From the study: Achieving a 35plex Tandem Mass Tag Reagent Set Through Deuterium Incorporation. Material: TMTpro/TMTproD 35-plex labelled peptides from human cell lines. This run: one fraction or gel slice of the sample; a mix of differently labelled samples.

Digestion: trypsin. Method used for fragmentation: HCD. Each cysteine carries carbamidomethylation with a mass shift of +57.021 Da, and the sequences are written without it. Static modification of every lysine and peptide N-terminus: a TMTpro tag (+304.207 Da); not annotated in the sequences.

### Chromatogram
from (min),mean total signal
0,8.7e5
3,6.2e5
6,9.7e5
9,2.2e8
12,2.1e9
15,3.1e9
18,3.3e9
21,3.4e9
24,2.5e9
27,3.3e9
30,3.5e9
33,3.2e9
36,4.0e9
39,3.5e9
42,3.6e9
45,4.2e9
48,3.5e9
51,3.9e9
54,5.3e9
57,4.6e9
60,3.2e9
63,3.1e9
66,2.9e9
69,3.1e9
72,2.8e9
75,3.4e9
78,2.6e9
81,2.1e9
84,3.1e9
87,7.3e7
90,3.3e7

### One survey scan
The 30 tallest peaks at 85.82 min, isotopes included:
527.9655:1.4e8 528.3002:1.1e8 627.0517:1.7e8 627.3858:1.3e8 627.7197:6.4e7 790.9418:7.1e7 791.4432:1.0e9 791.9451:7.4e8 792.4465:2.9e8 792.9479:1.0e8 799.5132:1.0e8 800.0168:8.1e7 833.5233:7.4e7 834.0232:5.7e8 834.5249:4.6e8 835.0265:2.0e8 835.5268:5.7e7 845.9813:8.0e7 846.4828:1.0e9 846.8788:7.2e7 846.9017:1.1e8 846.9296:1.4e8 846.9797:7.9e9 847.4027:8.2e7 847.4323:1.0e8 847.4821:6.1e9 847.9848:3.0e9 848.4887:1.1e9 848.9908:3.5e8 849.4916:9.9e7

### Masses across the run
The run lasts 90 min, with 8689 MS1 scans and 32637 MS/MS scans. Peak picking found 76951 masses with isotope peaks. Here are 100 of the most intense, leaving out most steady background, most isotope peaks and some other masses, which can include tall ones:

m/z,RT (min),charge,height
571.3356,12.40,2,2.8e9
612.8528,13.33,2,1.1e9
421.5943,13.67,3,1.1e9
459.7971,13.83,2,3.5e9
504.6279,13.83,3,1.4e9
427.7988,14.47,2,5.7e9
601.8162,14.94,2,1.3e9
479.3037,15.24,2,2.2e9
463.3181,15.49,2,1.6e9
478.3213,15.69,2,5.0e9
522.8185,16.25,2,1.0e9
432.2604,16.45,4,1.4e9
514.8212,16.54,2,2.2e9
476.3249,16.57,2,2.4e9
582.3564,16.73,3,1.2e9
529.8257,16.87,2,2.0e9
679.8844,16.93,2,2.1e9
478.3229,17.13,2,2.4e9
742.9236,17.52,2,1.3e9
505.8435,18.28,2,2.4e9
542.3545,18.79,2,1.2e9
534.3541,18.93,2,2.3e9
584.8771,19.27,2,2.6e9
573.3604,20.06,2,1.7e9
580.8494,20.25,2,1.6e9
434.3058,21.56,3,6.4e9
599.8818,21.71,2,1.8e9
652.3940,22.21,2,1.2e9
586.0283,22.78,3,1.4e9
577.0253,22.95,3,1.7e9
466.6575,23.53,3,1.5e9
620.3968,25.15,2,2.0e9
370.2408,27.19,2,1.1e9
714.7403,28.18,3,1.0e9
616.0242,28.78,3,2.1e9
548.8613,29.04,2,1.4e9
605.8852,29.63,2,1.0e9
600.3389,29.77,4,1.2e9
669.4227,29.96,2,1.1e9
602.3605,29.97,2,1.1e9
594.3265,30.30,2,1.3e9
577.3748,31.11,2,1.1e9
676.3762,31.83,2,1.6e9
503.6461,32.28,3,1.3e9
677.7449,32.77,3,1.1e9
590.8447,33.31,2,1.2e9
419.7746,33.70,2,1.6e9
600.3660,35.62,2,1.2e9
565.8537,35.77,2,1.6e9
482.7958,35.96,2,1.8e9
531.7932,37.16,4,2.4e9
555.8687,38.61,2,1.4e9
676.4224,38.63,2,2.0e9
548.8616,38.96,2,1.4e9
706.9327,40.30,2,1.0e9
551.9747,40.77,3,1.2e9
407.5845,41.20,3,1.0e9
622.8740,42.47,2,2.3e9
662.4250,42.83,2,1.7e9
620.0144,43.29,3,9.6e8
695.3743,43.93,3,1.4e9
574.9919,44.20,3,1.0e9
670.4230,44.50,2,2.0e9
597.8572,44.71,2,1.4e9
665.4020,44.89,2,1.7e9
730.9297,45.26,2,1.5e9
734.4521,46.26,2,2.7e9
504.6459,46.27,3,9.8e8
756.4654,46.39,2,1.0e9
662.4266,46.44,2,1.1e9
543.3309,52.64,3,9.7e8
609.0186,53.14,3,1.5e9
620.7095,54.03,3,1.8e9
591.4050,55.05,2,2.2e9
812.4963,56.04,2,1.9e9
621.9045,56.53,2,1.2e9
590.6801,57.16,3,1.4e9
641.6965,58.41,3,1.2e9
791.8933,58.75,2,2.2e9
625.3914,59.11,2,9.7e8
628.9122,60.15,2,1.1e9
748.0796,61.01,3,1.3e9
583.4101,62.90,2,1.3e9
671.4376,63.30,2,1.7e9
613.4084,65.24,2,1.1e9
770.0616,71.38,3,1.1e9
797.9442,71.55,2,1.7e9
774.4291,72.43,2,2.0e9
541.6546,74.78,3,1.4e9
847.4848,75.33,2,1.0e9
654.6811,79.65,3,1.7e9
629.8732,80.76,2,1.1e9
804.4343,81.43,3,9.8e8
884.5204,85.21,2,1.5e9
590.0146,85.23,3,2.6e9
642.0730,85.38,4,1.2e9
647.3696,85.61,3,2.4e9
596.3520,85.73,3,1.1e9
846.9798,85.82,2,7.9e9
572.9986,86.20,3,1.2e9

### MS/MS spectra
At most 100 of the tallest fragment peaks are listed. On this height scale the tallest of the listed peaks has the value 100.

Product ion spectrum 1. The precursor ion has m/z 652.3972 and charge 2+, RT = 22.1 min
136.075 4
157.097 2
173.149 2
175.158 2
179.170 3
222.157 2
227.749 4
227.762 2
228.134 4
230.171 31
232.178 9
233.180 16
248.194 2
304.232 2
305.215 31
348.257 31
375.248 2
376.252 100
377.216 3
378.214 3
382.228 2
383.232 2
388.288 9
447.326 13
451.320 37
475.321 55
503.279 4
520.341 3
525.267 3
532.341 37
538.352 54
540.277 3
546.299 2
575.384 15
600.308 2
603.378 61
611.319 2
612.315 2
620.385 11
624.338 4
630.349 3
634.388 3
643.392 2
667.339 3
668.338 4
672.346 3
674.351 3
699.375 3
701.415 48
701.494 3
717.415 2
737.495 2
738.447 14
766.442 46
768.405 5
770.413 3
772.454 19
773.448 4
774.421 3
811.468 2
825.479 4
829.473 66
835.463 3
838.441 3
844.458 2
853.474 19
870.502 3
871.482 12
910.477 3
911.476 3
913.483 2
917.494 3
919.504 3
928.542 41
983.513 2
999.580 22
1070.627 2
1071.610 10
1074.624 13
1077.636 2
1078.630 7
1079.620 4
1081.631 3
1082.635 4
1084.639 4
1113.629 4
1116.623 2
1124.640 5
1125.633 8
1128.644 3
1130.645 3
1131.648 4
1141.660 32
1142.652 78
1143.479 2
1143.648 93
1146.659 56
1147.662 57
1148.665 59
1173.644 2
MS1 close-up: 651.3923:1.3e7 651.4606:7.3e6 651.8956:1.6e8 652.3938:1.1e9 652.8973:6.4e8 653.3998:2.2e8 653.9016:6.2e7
Matched peaks: 451.320 y1, 538.352 y2, 701.415 y3, 772.454 y4, 829.473 y5, 928.542 y6, 376.252 b1, 475.321 b2, 532.341 b3, 603.378 b4, 766.442 b5, 853.474 b6, 520.341 y2-H2O, 378.214 y4-NH3++, 811.468 y5-H2O, 835.463 b6-H2O, 348.257 a1, 447.326 a2, 575.384 a4, 738.447 a5, 825.479 a6, 643.392 p-H2O++, 157.097 int(VG), 228.134 int(VGA), 136.075 imm Y, 305.215 cleaved tag
Best candidate: AVGAYSK
How sure: very strong

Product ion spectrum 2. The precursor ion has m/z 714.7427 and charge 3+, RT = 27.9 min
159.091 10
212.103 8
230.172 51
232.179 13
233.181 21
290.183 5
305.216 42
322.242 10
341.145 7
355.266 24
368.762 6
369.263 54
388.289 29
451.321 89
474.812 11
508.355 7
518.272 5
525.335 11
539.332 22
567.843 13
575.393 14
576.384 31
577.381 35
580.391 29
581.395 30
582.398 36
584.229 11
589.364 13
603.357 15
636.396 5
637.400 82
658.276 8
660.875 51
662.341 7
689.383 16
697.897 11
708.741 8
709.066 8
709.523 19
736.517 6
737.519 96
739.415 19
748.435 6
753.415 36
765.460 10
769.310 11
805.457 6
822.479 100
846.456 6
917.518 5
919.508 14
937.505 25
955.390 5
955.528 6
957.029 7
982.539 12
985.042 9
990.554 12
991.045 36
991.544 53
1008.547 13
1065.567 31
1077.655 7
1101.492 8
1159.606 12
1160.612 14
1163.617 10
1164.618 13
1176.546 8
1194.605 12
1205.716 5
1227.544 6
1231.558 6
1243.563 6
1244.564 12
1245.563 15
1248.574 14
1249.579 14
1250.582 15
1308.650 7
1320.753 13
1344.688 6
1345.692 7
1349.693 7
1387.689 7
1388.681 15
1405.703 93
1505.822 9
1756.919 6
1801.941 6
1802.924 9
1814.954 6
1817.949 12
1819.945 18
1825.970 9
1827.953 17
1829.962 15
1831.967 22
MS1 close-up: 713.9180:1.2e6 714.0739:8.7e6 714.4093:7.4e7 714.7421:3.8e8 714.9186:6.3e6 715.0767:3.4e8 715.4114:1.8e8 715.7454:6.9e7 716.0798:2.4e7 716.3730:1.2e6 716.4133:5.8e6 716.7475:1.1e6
Matched peaks: 451.321 y1, 637.400 y2, 765.460 y3, 822.479 y4, 937.505 y5, 1008.547 y6, 1065.567 y7, 1194.605 y8, 1308.650 y9, 1405.703 y10, 737.519 b1, 369.263 b1++, 474.812 b3++, 1077.655 b4, 539.332 b4++, 567.843 b5++, 1205.716 b6, 603.357 b6++, 1320.753 b7, 660.875 b7++, 689.383 b8++, 1505.822 b9, 753.415 b9++, 846.456 b10++, 748.435 y3-NH3, 805.457 y4-NH3, 1387.689 y10-H2O, 1388.681 y10-NH3, 709.523 a1, 708.741 p-H2O+++, 709.066 p-NH3+++, 212.103 int(PN), 341.145 int(PNE), 584.229 int(PNEGAD), 159.091 imm W, 305.216 cleaved tag
Best candidate: KPNEGADGQWK
How sure: very strong

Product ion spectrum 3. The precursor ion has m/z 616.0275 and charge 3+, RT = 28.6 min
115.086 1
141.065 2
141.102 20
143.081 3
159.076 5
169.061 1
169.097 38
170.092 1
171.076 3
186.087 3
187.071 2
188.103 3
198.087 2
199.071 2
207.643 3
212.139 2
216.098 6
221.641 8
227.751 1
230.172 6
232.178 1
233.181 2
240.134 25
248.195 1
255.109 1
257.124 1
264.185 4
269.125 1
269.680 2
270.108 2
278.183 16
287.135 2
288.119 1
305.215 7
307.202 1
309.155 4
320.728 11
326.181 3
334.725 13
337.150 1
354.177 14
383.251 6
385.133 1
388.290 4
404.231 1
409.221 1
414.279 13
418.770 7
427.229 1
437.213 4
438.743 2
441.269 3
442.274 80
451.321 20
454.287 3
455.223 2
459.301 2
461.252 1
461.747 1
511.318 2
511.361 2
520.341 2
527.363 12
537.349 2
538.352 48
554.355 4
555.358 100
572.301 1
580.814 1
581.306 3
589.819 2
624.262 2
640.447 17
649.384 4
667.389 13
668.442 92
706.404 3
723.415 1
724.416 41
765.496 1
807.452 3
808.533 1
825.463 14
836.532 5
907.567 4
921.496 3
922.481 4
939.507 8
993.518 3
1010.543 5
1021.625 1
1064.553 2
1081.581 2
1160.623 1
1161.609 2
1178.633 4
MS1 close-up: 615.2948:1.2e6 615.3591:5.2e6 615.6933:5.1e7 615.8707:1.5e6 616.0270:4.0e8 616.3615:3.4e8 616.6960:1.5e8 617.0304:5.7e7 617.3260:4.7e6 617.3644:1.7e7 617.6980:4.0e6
Matched peaks: 451.321 y1, 538.352 y2, 269.680 y2++, 667.389 y3, 724.416 y4, 825.463 y5, 939.507 y6, 1010.543 y7, 1081.581 y8, 1178.633 y9, 589.819 y9++, 442.274 b1, 221.641 b1++, 555.358 b2, 278.183 b2++, 668.442 b3, 334.725 b3++, 765.496 b4, 383.251 b4++, 836.532 b5, 418.770 b5++, 907.567 b6, 454.287 b6++, 520.341 y2-H2O, 649.384 y3-H2O, 706.404 y4-H2O, 807.452 y5-H2O, 404.231 y5-H2O++, 921.496 y6-H2O, 922.481 y6-NH3, 461.252 y6-H2O++, 461.747 y6-NH3++, 993.518 y7-NH3, 1064.553 y8-NH3, 1160.623 y9-H2O, 1161.609 y9-NH3, 580.814 y9-H2O++, 581.306 y9-NH3++, 537.349 b2-H2O, 414.279 a1, 527.363 a2, 640.447 a3, 808.533 a5, 115.086 int(AA-CO), 141.065 int(TG-H2O), 141.102 int(PA-CO), 143.081 int(AA), 159.076 int(TG), 169.061 int(GE-H2O), 169.097 int(PA), 186.087 int(AN), 187.071 int(GE), 188.103 int(NT-CO), 198.087 int(NT-H2O), 216.098 int(NT), 240.134 int(PAA), 257.124 int(AAN), 269.125 int(ANT-H2O), 270.108 int(TGE-H2O), 287.135 int(ANT), 288.119 int(TGE), 354.177 int(PAAN), 455.223 int(PAANT), 305.215 cleaved tag
Best candidate: HLIPAANTGESK
How sure: very strong

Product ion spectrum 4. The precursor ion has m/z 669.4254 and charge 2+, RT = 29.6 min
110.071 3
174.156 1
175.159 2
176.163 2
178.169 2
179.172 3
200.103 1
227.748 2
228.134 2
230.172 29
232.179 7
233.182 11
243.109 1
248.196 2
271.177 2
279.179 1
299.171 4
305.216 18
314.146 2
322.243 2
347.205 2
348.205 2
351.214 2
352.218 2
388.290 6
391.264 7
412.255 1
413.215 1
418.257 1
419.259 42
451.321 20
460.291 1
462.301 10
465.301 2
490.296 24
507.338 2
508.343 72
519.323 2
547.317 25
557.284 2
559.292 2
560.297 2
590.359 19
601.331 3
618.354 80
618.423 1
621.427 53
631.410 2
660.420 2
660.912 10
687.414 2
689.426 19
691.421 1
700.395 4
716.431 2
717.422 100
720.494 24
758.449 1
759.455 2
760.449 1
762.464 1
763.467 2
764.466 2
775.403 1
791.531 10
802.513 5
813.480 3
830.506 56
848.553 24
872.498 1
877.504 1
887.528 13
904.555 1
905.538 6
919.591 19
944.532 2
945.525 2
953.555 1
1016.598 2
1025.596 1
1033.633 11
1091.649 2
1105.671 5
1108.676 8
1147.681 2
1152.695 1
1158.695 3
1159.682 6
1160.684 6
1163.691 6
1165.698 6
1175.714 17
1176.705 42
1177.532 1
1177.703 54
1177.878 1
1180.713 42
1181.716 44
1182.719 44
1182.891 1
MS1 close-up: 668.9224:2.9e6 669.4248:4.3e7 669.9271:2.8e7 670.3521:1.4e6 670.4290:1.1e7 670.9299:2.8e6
Matched peaks: 451.321 y1, 508.343 y2, 621.427 y3, 720.494 y4, 791.531 y5, 848.553 y6, 919.591 y7, 419.259 b1, 490.296 b2, 547.317 b3, 618.354 b4, 717.422 b5, 830.506 b6, 887.528 b7, 601.331 b4-NH3, 700.395 b5-NH3, 813.480 b6-NH3, 391.264 a1, 462.301 a2, 519.323 a3, 590.359 a4, 689.426 a5, 802.513 a6, 660.420 p-H2O++, 660.912 p-NH3++, 200.103 int(AGA), 228.134 int(GAV), 299.171 int(AGAV), 305.216 cleaved tag
Best candidate: NAGAVIGK
How sure: very strong

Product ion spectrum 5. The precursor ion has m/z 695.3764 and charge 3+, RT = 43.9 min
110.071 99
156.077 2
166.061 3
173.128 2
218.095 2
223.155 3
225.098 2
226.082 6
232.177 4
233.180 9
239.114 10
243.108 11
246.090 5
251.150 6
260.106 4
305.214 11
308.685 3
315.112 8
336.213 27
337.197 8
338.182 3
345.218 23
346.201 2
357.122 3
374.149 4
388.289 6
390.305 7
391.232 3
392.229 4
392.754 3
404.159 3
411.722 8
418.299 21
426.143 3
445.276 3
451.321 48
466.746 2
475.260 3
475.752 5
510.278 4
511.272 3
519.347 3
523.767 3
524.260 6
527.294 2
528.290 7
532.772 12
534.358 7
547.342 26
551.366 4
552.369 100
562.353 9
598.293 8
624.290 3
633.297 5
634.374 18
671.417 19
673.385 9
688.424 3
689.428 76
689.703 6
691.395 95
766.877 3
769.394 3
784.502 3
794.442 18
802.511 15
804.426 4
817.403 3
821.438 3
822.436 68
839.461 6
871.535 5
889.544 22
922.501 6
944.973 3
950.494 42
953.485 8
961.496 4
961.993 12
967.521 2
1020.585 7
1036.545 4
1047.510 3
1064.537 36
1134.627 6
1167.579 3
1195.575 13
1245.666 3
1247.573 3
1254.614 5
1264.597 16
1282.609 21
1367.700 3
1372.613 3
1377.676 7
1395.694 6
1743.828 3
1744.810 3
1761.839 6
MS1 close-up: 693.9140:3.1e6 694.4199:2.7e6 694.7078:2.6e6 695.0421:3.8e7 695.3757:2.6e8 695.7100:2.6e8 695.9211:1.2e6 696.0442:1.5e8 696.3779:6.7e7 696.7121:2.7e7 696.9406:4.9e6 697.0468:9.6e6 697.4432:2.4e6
Matched peaks: 451.321 y1, 552.369 y2, 689.428 y3, 345.218 y3++, 802.511 y4, 889.544 y5, 445.276 y5++, 1020.585 y6, 1134.627 y7, 769.394 y11++, 418.299 b1, 547.342 b2, 634.374 b3, 691.395 b4, 822.436 b5, 950.494 b6, 1064.537 b7, 1195.575 b8, 1282.609 b9, 1395.694 b10, 766.877 b11++, 817.403 b12++, 534.358 y2-H2O, 671.417 y3-H2O, 336.213 y3-H2O++, 784.502 y4-H2O, 392.754 y4-H2O++, 871.535 y5-H2O, 1245.666 y8-NH3, 673.385 b4-H2O, 804.426 b5-H2O, 1047.510 b7-NH3, 1264.597 b9-H2O, 1377.676 b10-H2O, 390.305 a1, 519.347 a2, 794.442 a5, 922.501 a6, 1036.545 a7, 1167.579 a8, 1254.614 a9, 1367.700 a10, 689.703 p-NH3+++, 218.095 int(NM-CO), 223.155 int(IH-CO), 239.114 int(HT), 243.108 int(QN), 246.090 int(NM), 251.150 int(IH), 260.106 int(MQ), 338.182 int(SIH), 374.149 int(MQN), 404.159 int(SGMQ), 110.071 imm H, 305.214 cleaved tag
Best candidate: LESGMQNMSIHTK
How sure: very strong

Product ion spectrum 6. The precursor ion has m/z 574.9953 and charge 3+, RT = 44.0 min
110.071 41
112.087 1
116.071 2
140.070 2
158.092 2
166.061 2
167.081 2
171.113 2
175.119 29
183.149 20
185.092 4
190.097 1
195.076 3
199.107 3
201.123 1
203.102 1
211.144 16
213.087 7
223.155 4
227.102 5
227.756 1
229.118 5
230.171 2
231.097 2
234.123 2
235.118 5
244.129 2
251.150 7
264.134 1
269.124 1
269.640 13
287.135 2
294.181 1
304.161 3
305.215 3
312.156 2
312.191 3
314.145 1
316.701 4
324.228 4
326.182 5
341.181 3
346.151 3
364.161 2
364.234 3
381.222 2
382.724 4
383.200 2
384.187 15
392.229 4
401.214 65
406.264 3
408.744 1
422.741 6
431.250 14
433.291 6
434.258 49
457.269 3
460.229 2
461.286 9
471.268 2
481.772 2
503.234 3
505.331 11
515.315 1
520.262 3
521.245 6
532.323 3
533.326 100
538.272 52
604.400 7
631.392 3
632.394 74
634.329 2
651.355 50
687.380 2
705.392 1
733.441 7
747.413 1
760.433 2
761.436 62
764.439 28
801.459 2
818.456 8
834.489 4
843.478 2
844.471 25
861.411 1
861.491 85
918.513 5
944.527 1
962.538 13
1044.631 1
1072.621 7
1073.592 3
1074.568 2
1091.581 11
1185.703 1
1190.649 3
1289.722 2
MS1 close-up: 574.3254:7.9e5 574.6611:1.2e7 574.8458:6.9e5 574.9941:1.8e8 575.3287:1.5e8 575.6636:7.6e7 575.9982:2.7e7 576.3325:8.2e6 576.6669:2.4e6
Matched peaks: 175.119 y1, 304.161 y2, 401.214 y3, 538.272 y4, 269.640 y4++, 651.355 y5, 326.182 y5++, 764.439 y6, 382.724 y6++, 861.491 y7, 431.250 y7++, 962.538 y8, 481.772 y8++, 1091.581 y9, 1190.649 y10, 1289.722 y11, 434.258 b1, 533.326 b2, 632.394 b3, 761.436 b4, 1072.621 b7, 1185.703 b8, 158.092 y1-NH3, 287.135 y2-NH3, 383.200 y3-H2O, 384.187 y3-NH3, 520.262 y4-H2O, 521.245 y4-NH3, 634.329 y5-NH3, 747.413 y6-NH3, 843.478 y7-H2O, 422.741 y7-NH3++, 944.527 y8-H2O, 515.315 b2-H2O, 844.471 b5-H2O, 406.264 a1, 505.331 a2, 604.400 a3, 733.441 a4, 1044.631 a7, 171.113 int(TP-CO), 183.149 int(PL-CO), 199.107 int(TP), 201.123 int(VE-CO), 203.102 int(ET-CO), 211.144 int(PL), 213.087 int(ET-H2O), 223.155 int(LH-CO), 227.102 int(PE), 229.118 int(VE), 231.097 int(ET), 235.118 int(HP), 251.150 int(LH), 294.181 int(TPL-H2O), 312.191 int(TPL), 324.228 int(PLL), 346.151 int(HPE-H2O), 364.161 int(HPE), 364.234 int(LLH), 461.286 int(PLLH), 687.380 int(PLLHPE), 110.071 imm H, 112.087 imm R-NH3, 305.215 cleaved tag
Best candidate: EVVETPLLHPER
How sure: very strong

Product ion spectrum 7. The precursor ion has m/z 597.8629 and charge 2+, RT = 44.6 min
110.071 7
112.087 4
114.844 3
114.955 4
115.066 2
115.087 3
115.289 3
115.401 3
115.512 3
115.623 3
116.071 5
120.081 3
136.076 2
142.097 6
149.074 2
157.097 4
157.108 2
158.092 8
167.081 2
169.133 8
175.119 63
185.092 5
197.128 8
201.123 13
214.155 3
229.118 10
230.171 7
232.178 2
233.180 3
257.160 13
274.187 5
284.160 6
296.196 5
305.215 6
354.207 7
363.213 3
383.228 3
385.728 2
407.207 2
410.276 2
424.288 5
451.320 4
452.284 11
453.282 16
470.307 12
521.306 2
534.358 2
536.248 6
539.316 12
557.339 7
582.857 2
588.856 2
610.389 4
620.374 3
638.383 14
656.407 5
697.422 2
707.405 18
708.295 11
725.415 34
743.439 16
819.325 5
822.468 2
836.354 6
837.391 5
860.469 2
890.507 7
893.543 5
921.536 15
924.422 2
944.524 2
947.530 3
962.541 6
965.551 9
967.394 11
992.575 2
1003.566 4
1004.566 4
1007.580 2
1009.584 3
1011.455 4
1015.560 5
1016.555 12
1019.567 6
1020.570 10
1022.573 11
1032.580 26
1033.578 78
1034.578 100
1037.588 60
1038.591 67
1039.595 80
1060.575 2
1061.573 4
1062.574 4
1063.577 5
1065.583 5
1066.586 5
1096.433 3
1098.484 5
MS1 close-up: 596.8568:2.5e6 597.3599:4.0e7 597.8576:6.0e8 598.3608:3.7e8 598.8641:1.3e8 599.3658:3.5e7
Matched peaks: 175.119 y1, 274.187 y2, 470.307 y4, 557.339 y5, 656.407 y6, 743.439 y7, 452.284 b1, 539.316 b2, 638.383 b3, 725.415 b4, 822.468 b5, 921.536 b6, 157.108 y1-H2O, 158.092 y1-NH3, 257.160 y2-NH3, 453.282 y4-NH3, 521.306 b2-H2O, 620.374 b3-H2O, 707.405 b4-H2O, 424.288 a1, 610.389 a3, 697.422 a4, 893.543 a6, 588.856 p-H2O++, 284.160 int(VSP), 296.196 int(PVV), 383.228 int(VSPV), 112.087 imm R-NH3, 120.081 imm F, 305.215 cleaved tag
Best candidate: FSVSPVVR
How sure: very strong

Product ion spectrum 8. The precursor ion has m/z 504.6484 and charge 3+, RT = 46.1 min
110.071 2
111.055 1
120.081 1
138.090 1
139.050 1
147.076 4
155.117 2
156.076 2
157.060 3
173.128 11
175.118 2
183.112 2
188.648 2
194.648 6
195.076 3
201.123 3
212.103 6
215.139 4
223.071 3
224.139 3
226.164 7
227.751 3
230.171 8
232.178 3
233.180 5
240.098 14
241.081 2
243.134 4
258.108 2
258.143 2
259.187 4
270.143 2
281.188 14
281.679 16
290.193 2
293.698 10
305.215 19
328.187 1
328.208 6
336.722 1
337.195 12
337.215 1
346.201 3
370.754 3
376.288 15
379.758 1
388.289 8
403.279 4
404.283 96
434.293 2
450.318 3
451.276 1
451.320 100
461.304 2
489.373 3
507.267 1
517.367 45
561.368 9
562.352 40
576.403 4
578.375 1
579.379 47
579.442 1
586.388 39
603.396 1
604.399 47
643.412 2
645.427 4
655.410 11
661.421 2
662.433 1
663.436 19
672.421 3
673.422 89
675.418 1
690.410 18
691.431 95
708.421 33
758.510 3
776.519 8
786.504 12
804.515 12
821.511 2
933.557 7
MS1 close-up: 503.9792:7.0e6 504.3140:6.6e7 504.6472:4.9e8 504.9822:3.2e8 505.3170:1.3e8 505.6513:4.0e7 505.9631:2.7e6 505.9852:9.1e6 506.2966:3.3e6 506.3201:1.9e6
Matched peaks: 451.320 y1, 226.164 y1++, 579.379 y2, 290.193 y2++, 708.421 y3, 821.511 y4, 404.283 b1, 517.367 b2, 604.399 b3, 691.431 b4, 804.515 b5, 933.557 b6, 434.293 y1-NH3, 561.368 y2-H2O, 562.352 y2-NH3, 281.679 y2-NH3++, 690.410 y3-H2O, 346.201 y3-NH3++, 586.388 b3-H2O, 673.422 b4-H2O, 786.504 b5-H2O, 376.288 a1, 489.373 a2, 576.403 a3, 663.436 a4, 776.519 a5, 173.128 int(LS-CO), 183.112 int(LS-H2O), 201.123 int(LS), 215.139 int(IE-CO), 240.098 int(EQ-H2O), 243.134 int(IE), 258.108 int(EQ), 305.215 cleaved tag
Best candidate: VLSSIEQK
How sure: weak
Also possible: VISSIEQK, weak
The I/L forms fit the peaks equally well.

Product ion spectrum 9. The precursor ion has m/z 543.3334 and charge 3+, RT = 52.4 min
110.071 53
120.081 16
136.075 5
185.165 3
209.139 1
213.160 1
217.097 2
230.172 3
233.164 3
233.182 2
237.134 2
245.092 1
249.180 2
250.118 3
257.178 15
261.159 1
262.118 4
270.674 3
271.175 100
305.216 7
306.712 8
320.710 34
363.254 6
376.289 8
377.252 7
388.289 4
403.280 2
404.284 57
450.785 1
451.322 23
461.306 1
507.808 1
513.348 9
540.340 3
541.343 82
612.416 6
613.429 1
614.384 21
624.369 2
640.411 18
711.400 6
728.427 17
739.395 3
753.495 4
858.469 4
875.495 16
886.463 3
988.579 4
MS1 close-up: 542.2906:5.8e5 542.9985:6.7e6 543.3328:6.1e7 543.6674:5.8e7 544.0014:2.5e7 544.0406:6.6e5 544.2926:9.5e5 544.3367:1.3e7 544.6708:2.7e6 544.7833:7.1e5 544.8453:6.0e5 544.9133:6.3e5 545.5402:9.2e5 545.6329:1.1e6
Matched peaks: 451.322 y1, 614.384 y2, 728.427 y3, 875.495 y4, 988.579 y5, 404.284 b1, 541.343 b2, 271.175 b2++, 640.411 b3, 320.710 b3++, 753.495 b4, 377.252 b4++, 450.785 b5++, 507.808 b6++, 711.400 y3-NH3, 858.469 y4-NH3, 376.289 a1, 513.348 a2, 612.416 a3, 185.165 int(VI-CO), 209.139 int(HV-CO), 213.160 int(VI), 233.164 int(IF-CO), 237.134 int(HV), 261.159 int(IF), 262.118 int(FN), 110.071 imm H, 120.081 imm F, 136.075 imm Y, 305.216 cleaved tag
Best candidate: VHVIFNYK
How sure: very strong

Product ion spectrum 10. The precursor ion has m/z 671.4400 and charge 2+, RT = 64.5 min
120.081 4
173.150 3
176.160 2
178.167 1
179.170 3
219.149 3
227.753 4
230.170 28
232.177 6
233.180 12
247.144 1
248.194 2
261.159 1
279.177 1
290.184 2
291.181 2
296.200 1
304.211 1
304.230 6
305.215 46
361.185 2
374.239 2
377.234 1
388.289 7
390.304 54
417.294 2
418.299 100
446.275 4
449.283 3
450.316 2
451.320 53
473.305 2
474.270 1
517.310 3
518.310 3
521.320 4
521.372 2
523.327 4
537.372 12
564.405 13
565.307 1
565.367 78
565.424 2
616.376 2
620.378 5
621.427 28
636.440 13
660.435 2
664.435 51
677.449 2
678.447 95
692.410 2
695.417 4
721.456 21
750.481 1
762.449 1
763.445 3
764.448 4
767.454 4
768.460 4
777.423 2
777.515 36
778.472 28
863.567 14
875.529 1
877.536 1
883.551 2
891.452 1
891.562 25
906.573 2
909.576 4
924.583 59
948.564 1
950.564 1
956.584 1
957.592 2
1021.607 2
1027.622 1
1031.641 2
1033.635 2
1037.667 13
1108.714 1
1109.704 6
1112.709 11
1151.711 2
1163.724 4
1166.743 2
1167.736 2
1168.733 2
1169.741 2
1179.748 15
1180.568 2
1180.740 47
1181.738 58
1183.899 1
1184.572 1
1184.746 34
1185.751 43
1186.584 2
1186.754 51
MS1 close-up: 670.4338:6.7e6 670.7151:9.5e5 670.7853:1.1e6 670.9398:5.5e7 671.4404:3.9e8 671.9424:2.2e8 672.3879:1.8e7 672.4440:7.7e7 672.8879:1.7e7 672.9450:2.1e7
Matched peaks: 451.320 y1, 564.405 y2, 621.427 y3, 678.447 y4, 777.515 y5, 924.583 y6, 418.299 b1, 565.367 b2, 664.435 b3, 721.456 b4, 778.472 b5, 891.562 b6, 660.435 y4-H2O, 390.304 a1, 537.372 a2, 636.440 a3, 750.481 a5, 863.567 a6, 219.149 int(FV-CO), 247.144 int(FV), 361.185 int(FVGG), 120.081 imm F, 305.215 cleaved tag
Best candidate: IFVGGIK
How sure: weak
Also possible: LFVGGIK, weak; LFVGGLK, very weak
The I/L forms fit the peaks equally well.

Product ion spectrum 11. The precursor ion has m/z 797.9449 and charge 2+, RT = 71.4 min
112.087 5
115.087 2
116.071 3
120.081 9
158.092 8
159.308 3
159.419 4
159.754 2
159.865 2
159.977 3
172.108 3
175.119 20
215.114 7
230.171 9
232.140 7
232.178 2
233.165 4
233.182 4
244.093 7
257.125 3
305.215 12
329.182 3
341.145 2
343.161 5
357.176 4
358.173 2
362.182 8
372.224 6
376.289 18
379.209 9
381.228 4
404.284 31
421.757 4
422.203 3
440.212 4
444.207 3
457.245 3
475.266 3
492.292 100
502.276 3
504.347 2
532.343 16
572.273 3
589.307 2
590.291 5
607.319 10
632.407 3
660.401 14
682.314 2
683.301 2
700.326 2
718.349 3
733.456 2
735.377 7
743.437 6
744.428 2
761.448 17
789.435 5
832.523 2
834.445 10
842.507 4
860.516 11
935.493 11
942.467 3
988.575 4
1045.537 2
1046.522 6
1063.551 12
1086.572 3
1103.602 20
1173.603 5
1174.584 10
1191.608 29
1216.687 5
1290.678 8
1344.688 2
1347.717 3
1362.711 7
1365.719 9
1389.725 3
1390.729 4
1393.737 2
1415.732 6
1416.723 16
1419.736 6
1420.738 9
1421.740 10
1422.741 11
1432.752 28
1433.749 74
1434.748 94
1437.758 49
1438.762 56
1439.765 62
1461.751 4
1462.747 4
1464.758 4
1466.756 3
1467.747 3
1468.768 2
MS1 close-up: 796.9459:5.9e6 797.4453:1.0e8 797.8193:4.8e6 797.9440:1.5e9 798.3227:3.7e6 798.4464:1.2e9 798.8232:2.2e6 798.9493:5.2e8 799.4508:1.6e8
Matched peaks: 175.119 y1, 232.140 y2, 379.209 y3, 492.292 y4, 607.319 y5, 735.377 y6, 834.445 y7, 935.493 y8, 1063.551 y9, 1191.608 y10, 404.284 b1, 532.343 b2, 660.401 b3, 761.448 b4, 860.516 b5, 988.575 b6, 1103.602 b7, 1216.687 b8, 158.092 y1-NH3, 215.114 y2-NH3, 362.182 y3-NH3, 475.266 y4-NH3, 589.307 y5-H2O, 590.291 y5-NH3, 718.349 y6-NH3, 1045.537 y9-H2O, 1046.522 y9-NH3, 1173.603 y10-H2O, 1174.584 y10-NH3, 743.437 b4-H2O, 744.428 b4-NH3, 842.507 b5-H2O, 1086.572 b7-NH3, 376.289 a1, 504.347 a2, 632.407 a3, 733.456 a4, 832.523 a5, 789.435 p-NH3++, 244.093 int(QD), 257.125 int(QQ), 329.182 int(QTV), 343.161 int(VQD), 357.176 int(QDL), 358.173 int(QQT), 444.207 int(TVQD), 112.087 imm R-NH3, 120.081 imm F, 305.215 cleaved tag
Best candidate: VQQTVQDLFGR
How sure: very strong

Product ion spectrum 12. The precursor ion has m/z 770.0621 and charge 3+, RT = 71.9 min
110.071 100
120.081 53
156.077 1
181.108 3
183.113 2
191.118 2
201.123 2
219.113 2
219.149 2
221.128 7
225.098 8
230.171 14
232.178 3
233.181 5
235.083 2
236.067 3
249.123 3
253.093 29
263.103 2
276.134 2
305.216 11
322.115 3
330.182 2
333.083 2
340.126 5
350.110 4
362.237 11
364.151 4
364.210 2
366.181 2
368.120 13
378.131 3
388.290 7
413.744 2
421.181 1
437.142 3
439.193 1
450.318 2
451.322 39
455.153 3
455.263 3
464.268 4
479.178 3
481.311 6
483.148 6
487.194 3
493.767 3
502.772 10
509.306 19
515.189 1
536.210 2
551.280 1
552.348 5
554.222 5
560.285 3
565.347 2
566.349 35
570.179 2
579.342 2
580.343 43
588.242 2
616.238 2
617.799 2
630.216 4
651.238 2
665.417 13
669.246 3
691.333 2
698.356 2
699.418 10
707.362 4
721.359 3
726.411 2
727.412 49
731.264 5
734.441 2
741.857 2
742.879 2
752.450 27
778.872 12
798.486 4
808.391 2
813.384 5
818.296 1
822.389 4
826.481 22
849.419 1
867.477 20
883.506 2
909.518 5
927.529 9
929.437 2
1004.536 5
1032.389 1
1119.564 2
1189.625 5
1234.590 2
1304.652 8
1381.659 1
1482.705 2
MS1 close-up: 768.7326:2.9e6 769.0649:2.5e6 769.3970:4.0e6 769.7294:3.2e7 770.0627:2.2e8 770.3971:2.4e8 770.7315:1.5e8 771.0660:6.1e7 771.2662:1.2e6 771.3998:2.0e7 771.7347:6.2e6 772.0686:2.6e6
Matched peaks: 451.322 y1, 566.349 y2, 665.417 y3, 752.450 y4, 867.477 y5, 1004.536 y6, 502.772 y6++, 1119.564 y7, 560.285 y7++, 1234.590 y8, 617.799 y8++, 1381.659 y9, 691.333 y9++, 1482.705 y10, 741.857 y10++, 362.237 b1, 509.306 b2, 580.343 b3, 727.412 b4, 826.481 b5, 927.529 b6, 1189.625 b8, 1304.652 b9, 721.359 b10++, 778.872 b11++, 822.389 b12++, 929.437 b14++, 734.441 y4-H2O, 493.767 y6-H2O++, 551.280 y7-H2O++, 909.518 b6-H2O, 813.384 b12-H2O++, 481.311 a2, 552.348 a3, 699.418 a4, 798.486 a5, 183.113 int(VT-H2O), 191.118 int(FA-CO), 201.123 int(VT), 219.113 int(FA), 221.128 int(TF-CO), 225.098 int(DH-CO), 249.123 int(TF), 253.093 int(DH), 263.103 int(FD), 322.115 int(HDS-H2O), 340.126 int(HDS), 364.151 int(TFD), 366.181 int(FAF), 368.120 int(DDH), 378.131 int(FDD), 439.193 int(HDSV), 455.153 int(DHDS), 479.178 int(TFDD), 483.148 int(DDHD), 515.189 int(FDDH), 110.071 imm H, 120.081 imm F, 305.216 cleaved tag
Best candidate: GFAFVTFDDHDSVDK
How sure: very strong

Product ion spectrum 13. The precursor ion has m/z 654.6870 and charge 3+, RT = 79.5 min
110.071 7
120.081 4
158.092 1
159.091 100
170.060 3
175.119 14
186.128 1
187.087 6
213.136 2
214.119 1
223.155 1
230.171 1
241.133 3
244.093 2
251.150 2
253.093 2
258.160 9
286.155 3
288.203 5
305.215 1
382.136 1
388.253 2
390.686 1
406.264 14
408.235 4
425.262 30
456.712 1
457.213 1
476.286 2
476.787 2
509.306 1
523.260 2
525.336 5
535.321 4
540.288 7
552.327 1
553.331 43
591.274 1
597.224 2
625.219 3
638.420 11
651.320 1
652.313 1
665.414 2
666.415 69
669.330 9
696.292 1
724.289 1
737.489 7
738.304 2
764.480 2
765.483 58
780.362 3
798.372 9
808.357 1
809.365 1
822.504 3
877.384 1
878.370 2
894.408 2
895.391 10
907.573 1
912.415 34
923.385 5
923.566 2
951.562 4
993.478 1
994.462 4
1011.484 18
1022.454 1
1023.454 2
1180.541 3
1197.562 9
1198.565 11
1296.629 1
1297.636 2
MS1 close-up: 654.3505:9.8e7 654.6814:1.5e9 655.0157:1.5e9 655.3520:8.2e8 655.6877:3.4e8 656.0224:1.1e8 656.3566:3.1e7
Matched peaks: 175.119 y1, 288.203 y2, 425.262 y3, 213.136 y3++, 540.288 y4, 669.330 y5, 798.372 y6, 912.415 y7, 456.712 y7++, 1011.484 y8, 1197.562 y9, 1296.629 y10, 406.264 b1, 553.331 b2, 666.415 b3, 765.483 b4, 951.562 b5, 158.092 y1-NH3, 408.235 y3-NH3, 523.260 y4-NH3, 651.320 y5-H2O, 780.362 y6-H2O, 390.686 y6-H2O++, 894.408 y7-H2O, 895.391 y7-NH3, 993.478 y8-H2O, 994.462 y8-NH3, 1180.541 y9-NH3, 535.321 b2-H2O, 525.336 a2, 638.420 a3, 737.489 a4, 923.566 a5, 214.119 int(VN), 223.155 int(HL-CO), 244.093 int(NE), 251.150 int(HL), 253.093 int(DH), 258.160 int(VW-CO), 286.155 int(VW), 382.136 int(EDH), 110.071 imm H, 120.081 imm F, 159.091 imm W, 305.215 cleaved tag, 457.213 y7++ iso1, 1198.565 y9 iso1, 1297.636 y10 iso1
Best candidate: TFLVWVNEEDHLR
How sure: very strong

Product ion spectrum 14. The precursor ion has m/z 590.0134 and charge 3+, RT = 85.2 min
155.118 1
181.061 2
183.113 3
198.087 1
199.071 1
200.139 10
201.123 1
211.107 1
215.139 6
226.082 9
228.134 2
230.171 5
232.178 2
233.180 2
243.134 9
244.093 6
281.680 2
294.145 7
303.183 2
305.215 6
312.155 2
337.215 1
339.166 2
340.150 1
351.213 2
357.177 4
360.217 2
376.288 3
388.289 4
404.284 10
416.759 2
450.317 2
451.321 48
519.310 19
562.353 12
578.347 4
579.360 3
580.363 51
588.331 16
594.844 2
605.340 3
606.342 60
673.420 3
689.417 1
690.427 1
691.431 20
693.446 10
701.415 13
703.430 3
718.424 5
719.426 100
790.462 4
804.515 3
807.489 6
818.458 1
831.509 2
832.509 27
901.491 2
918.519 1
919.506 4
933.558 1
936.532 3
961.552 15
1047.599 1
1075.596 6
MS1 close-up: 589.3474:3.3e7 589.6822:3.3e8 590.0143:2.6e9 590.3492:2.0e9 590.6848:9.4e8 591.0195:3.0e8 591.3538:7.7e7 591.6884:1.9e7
Matched peaks: 451.321 y1, 580.363 y2, 693.446 y3, 807.489 y4, 936.532 y5, 404.284 b1, 519.310 b2, 606.342 b3, 719.426 b4, 832.509 b5, 961.552 b6, 1075.596 b7, 562.353 y2-H2O, 281.680 y2-H2O++, 790.462 y4-NH3, 918.519 y5-H2O, 919.506 y5-NH3, 588.331 b3-H2O, 701.415 b4-H2O, 376.288 a1, 578.347 a3, 691.431 a4, 804.515 a5, 933.558 a6, 1047.599 a7, 183.113 int(SL-H2O), 200.139 int(NL-CO), 201.123 int(SL), 215.139 int(LE-CO), 226.082 int(EN-H2O), 228.134 int(NL), 243.134 int(LE), 244.093 int(EN), 339.166 int(LEN-H2O), 357.177 int(LEN), 305.215 cleaved tag
Best candidate: VDSLLENLEK
How sure: strong

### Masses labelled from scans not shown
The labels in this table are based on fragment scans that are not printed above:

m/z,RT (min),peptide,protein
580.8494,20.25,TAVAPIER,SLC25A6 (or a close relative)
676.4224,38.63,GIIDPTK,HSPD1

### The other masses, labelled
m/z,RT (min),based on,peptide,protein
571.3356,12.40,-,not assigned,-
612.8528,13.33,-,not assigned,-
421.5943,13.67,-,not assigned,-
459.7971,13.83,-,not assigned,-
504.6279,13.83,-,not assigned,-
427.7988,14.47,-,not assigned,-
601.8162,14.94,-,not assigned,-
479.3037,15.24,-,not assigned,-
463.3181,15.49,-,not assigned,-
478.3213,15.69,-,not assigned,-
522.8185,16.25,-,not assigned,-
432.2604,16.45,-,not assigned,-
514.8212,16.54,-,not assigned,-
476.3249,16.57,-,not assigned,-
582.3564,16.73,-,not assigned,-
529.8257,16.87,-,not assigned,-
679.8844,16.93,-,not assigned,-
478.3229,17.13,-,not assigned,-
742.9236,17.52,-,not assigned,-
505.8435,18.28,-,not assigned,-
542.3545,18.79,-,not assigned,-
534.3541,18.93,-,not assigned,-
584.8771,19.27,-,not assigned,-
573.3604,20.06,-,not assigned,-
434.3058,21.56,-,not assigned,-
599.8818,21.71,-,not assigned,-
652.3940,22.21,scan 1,AVGAYSK,"Protease 1 (P15636) of Achromobacter lyticus, a contaminant"
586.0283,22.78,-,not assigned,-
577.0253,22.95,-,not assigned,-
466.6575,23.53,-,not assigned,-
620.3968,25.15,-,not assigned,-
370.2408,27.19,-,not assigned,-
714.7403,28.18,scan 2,KPNEGADGQWK,SERBP1
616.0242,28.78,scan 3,HLIPAANTGESK,YWHAE
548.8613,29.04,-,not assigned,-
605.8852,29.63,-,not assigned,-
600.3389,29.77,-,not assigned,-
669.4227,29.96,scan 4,NAGAVIGK,HNRNPK
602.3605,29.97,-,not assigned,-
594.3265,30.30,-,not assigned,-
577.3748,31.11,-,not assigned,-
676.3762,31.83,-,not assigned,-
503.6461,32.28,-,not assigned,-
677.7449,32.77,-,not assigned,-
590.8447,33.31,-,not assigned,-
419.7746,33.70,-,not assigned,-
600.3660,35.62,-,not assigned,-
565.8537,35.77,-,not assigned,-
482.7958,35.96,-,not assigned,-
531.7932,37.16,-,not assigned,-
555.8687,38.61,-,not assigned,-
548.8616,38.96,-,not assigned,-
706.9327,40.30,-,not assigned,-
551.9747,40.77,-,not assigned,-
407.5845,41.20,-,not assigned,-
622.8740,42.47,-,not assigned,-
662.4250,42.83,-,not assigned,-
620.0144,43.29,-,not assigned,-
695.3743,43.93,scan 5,LESGMQNMSIHTK,KRT8 (or a close relative)
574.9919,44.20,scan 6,EVVETPLLHPER,PSMC2
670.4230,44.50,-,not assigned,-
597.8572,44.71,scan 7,FSVSPVVR,EEF2
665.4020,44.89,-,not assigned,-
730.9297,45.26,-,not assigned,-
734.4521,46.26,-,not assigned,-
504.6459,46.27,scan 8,VLSSIEQK (I or L uncertain),SFN (or a close relative)
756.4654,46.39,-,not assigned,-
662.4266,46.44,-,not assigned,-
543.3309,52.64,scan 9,VHVIFNYK,CALR
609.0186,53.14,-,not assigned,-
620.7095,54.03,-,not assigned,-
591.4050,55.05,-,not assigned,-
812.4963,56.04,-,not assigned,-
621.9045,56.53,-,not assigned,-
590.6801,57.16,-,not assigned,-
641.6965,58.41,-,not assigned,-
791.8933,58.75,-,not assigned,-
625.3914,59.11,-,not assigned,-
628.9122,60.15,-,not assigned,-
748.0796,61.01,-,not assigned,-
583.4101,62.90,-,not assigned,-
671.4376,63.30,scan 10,IFVGGIK (I or L uncertain),HNRNPA2B1 (or a close relative)
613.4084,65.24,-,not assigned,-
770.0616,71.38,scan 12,GFAFVTFDDHDSVDK,HNRNPA1 (or a close relative)
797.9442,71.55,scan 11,VQQTVQDLFGR,HSPA9
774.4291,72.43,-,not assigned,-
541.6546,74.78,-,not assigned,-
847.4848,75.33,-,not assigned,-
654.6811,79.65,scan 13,TFLVWVNEEDHLR,CKB
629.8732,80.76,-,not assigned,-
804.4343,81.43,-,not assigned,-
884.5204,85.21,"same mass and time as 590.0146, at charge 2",VDSLLENLEK,HNRNPC (or a close relative)
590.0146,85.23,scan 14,VDSLLENLEK,HNRNPC (or a close relative)
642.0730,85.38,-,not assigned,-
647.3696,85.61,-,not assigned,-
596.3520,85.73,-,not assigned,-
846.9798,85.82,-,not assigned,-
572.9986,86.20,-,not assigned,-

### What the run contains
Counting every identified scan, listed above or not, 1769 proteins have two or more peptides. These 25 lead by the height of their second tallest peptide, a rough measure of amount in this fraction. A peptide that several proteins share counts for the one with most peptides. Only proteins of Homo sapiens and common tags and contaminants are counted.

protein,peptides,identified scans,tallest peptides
"60 kDa heat shock protein, mitochondrial (HSPD1, P10809)",12,25,2.0e9 1.8e9 5.5e8
"Tubulin alpha-1A chain (TUBA1A, Q71U36) (or a close relative)",14,30,2.6e9 1.3e9 2.2e8
"Elongation factor 2 (EEF2, P13639)",21,41,1.4e9 9.0e8 2.4e8
"Calreticulin (CALR, P27797)",4,7,9.7e8 8.4e8 5.1e8
"Heterogeneous nuclear ribonucleoprotein K (HNRNPK, P61978)",5,9,1.1e9 7.4e8 2.6e7
"Elongation factor 1-alpha 1 (EEF1A1, P68104) (or a close relative)",9,11,1.4e9 5.8e8 2.0e8
"Fatty acid synthase (FASN, P49327)",26,38,5.5e8 4.9e8 1.0e8
"Lamin-B1 (LMNB1, P20700)",6,8,5.3e8 4.9e8 3.0e7
"Histone H4 (H4C1, P62805)",4,6,7.0e8 4.2e8 3.2e6
"SERPINE1 mRNA-binding protein 1 (SERBP1, Q8NC51)",4,6,1.0e9 4.2e8 2.1e8
"Obg-like ATPase 1 (OLA1, Q9NTK5)",5,7,6.1e8 3.5e8 4.2e7
"Actin, cytoplasmic 2 (ACTG1, P63261) (or a close relative)",13,21,4.4e8 3.4e8 2.1e8
"Heat shock 70 kDa protein 1A (HSPA1A, P0DMV8)",9,20,5.6e8 3.4e8 1.2e8
"Exportin-2 (CSE1L, P55060)",8,9,3.4e8 3.4e8 8.1e7
"Keratin, type I cytoskeletal 19 (KRT19, P08727)",7,10,5.1e8 3.3e8 1.8e8
"Alpha-2-macroglobulin (A2M, Q7SIH1, Bos taurus), a common contaminant",8,9,8.4e8 3.1e8 7.5e7
"Prohibitin-2 (PHB2, Q99623)",6,7,6.9e8 3.1e8 4.7e7
"CTP synthase 1 (CTPS1, P17812)",5,5,3.9e8 3.1e8 2.0e7
"Elongation factor 1-gamma (EEF1G, P26641)",7,15,9.3e8 2.9e8 2.3e7
"Heterogeneous nuclear ribonucleoprotein R (HNRNPR, O43390)",6,6,6.5e8 2.9e8 2.6e7
"Small ribosomal subunit protein uS8 (RPS15A, P62244)",3,8,7.6e8 2.7e8 1.5e7
"Keratin, type II cytoskeletal 8 (KRT8, P05787)",18,32,1.4e9 2.6e8 6.1e7
"Alpha-enolase (ENO1, P06733)",13,29,4.5e8 2.6e8 1.3e8
"Fructose-bisphosphate aldolase A (ALDOA, P04075)",12,29,6.4e8 2.6e8 2.5e8
"Non-selective voltage-gated ion channel VDAC2 (VDAC2, P45880)",2,3,7.2e8 2.6e8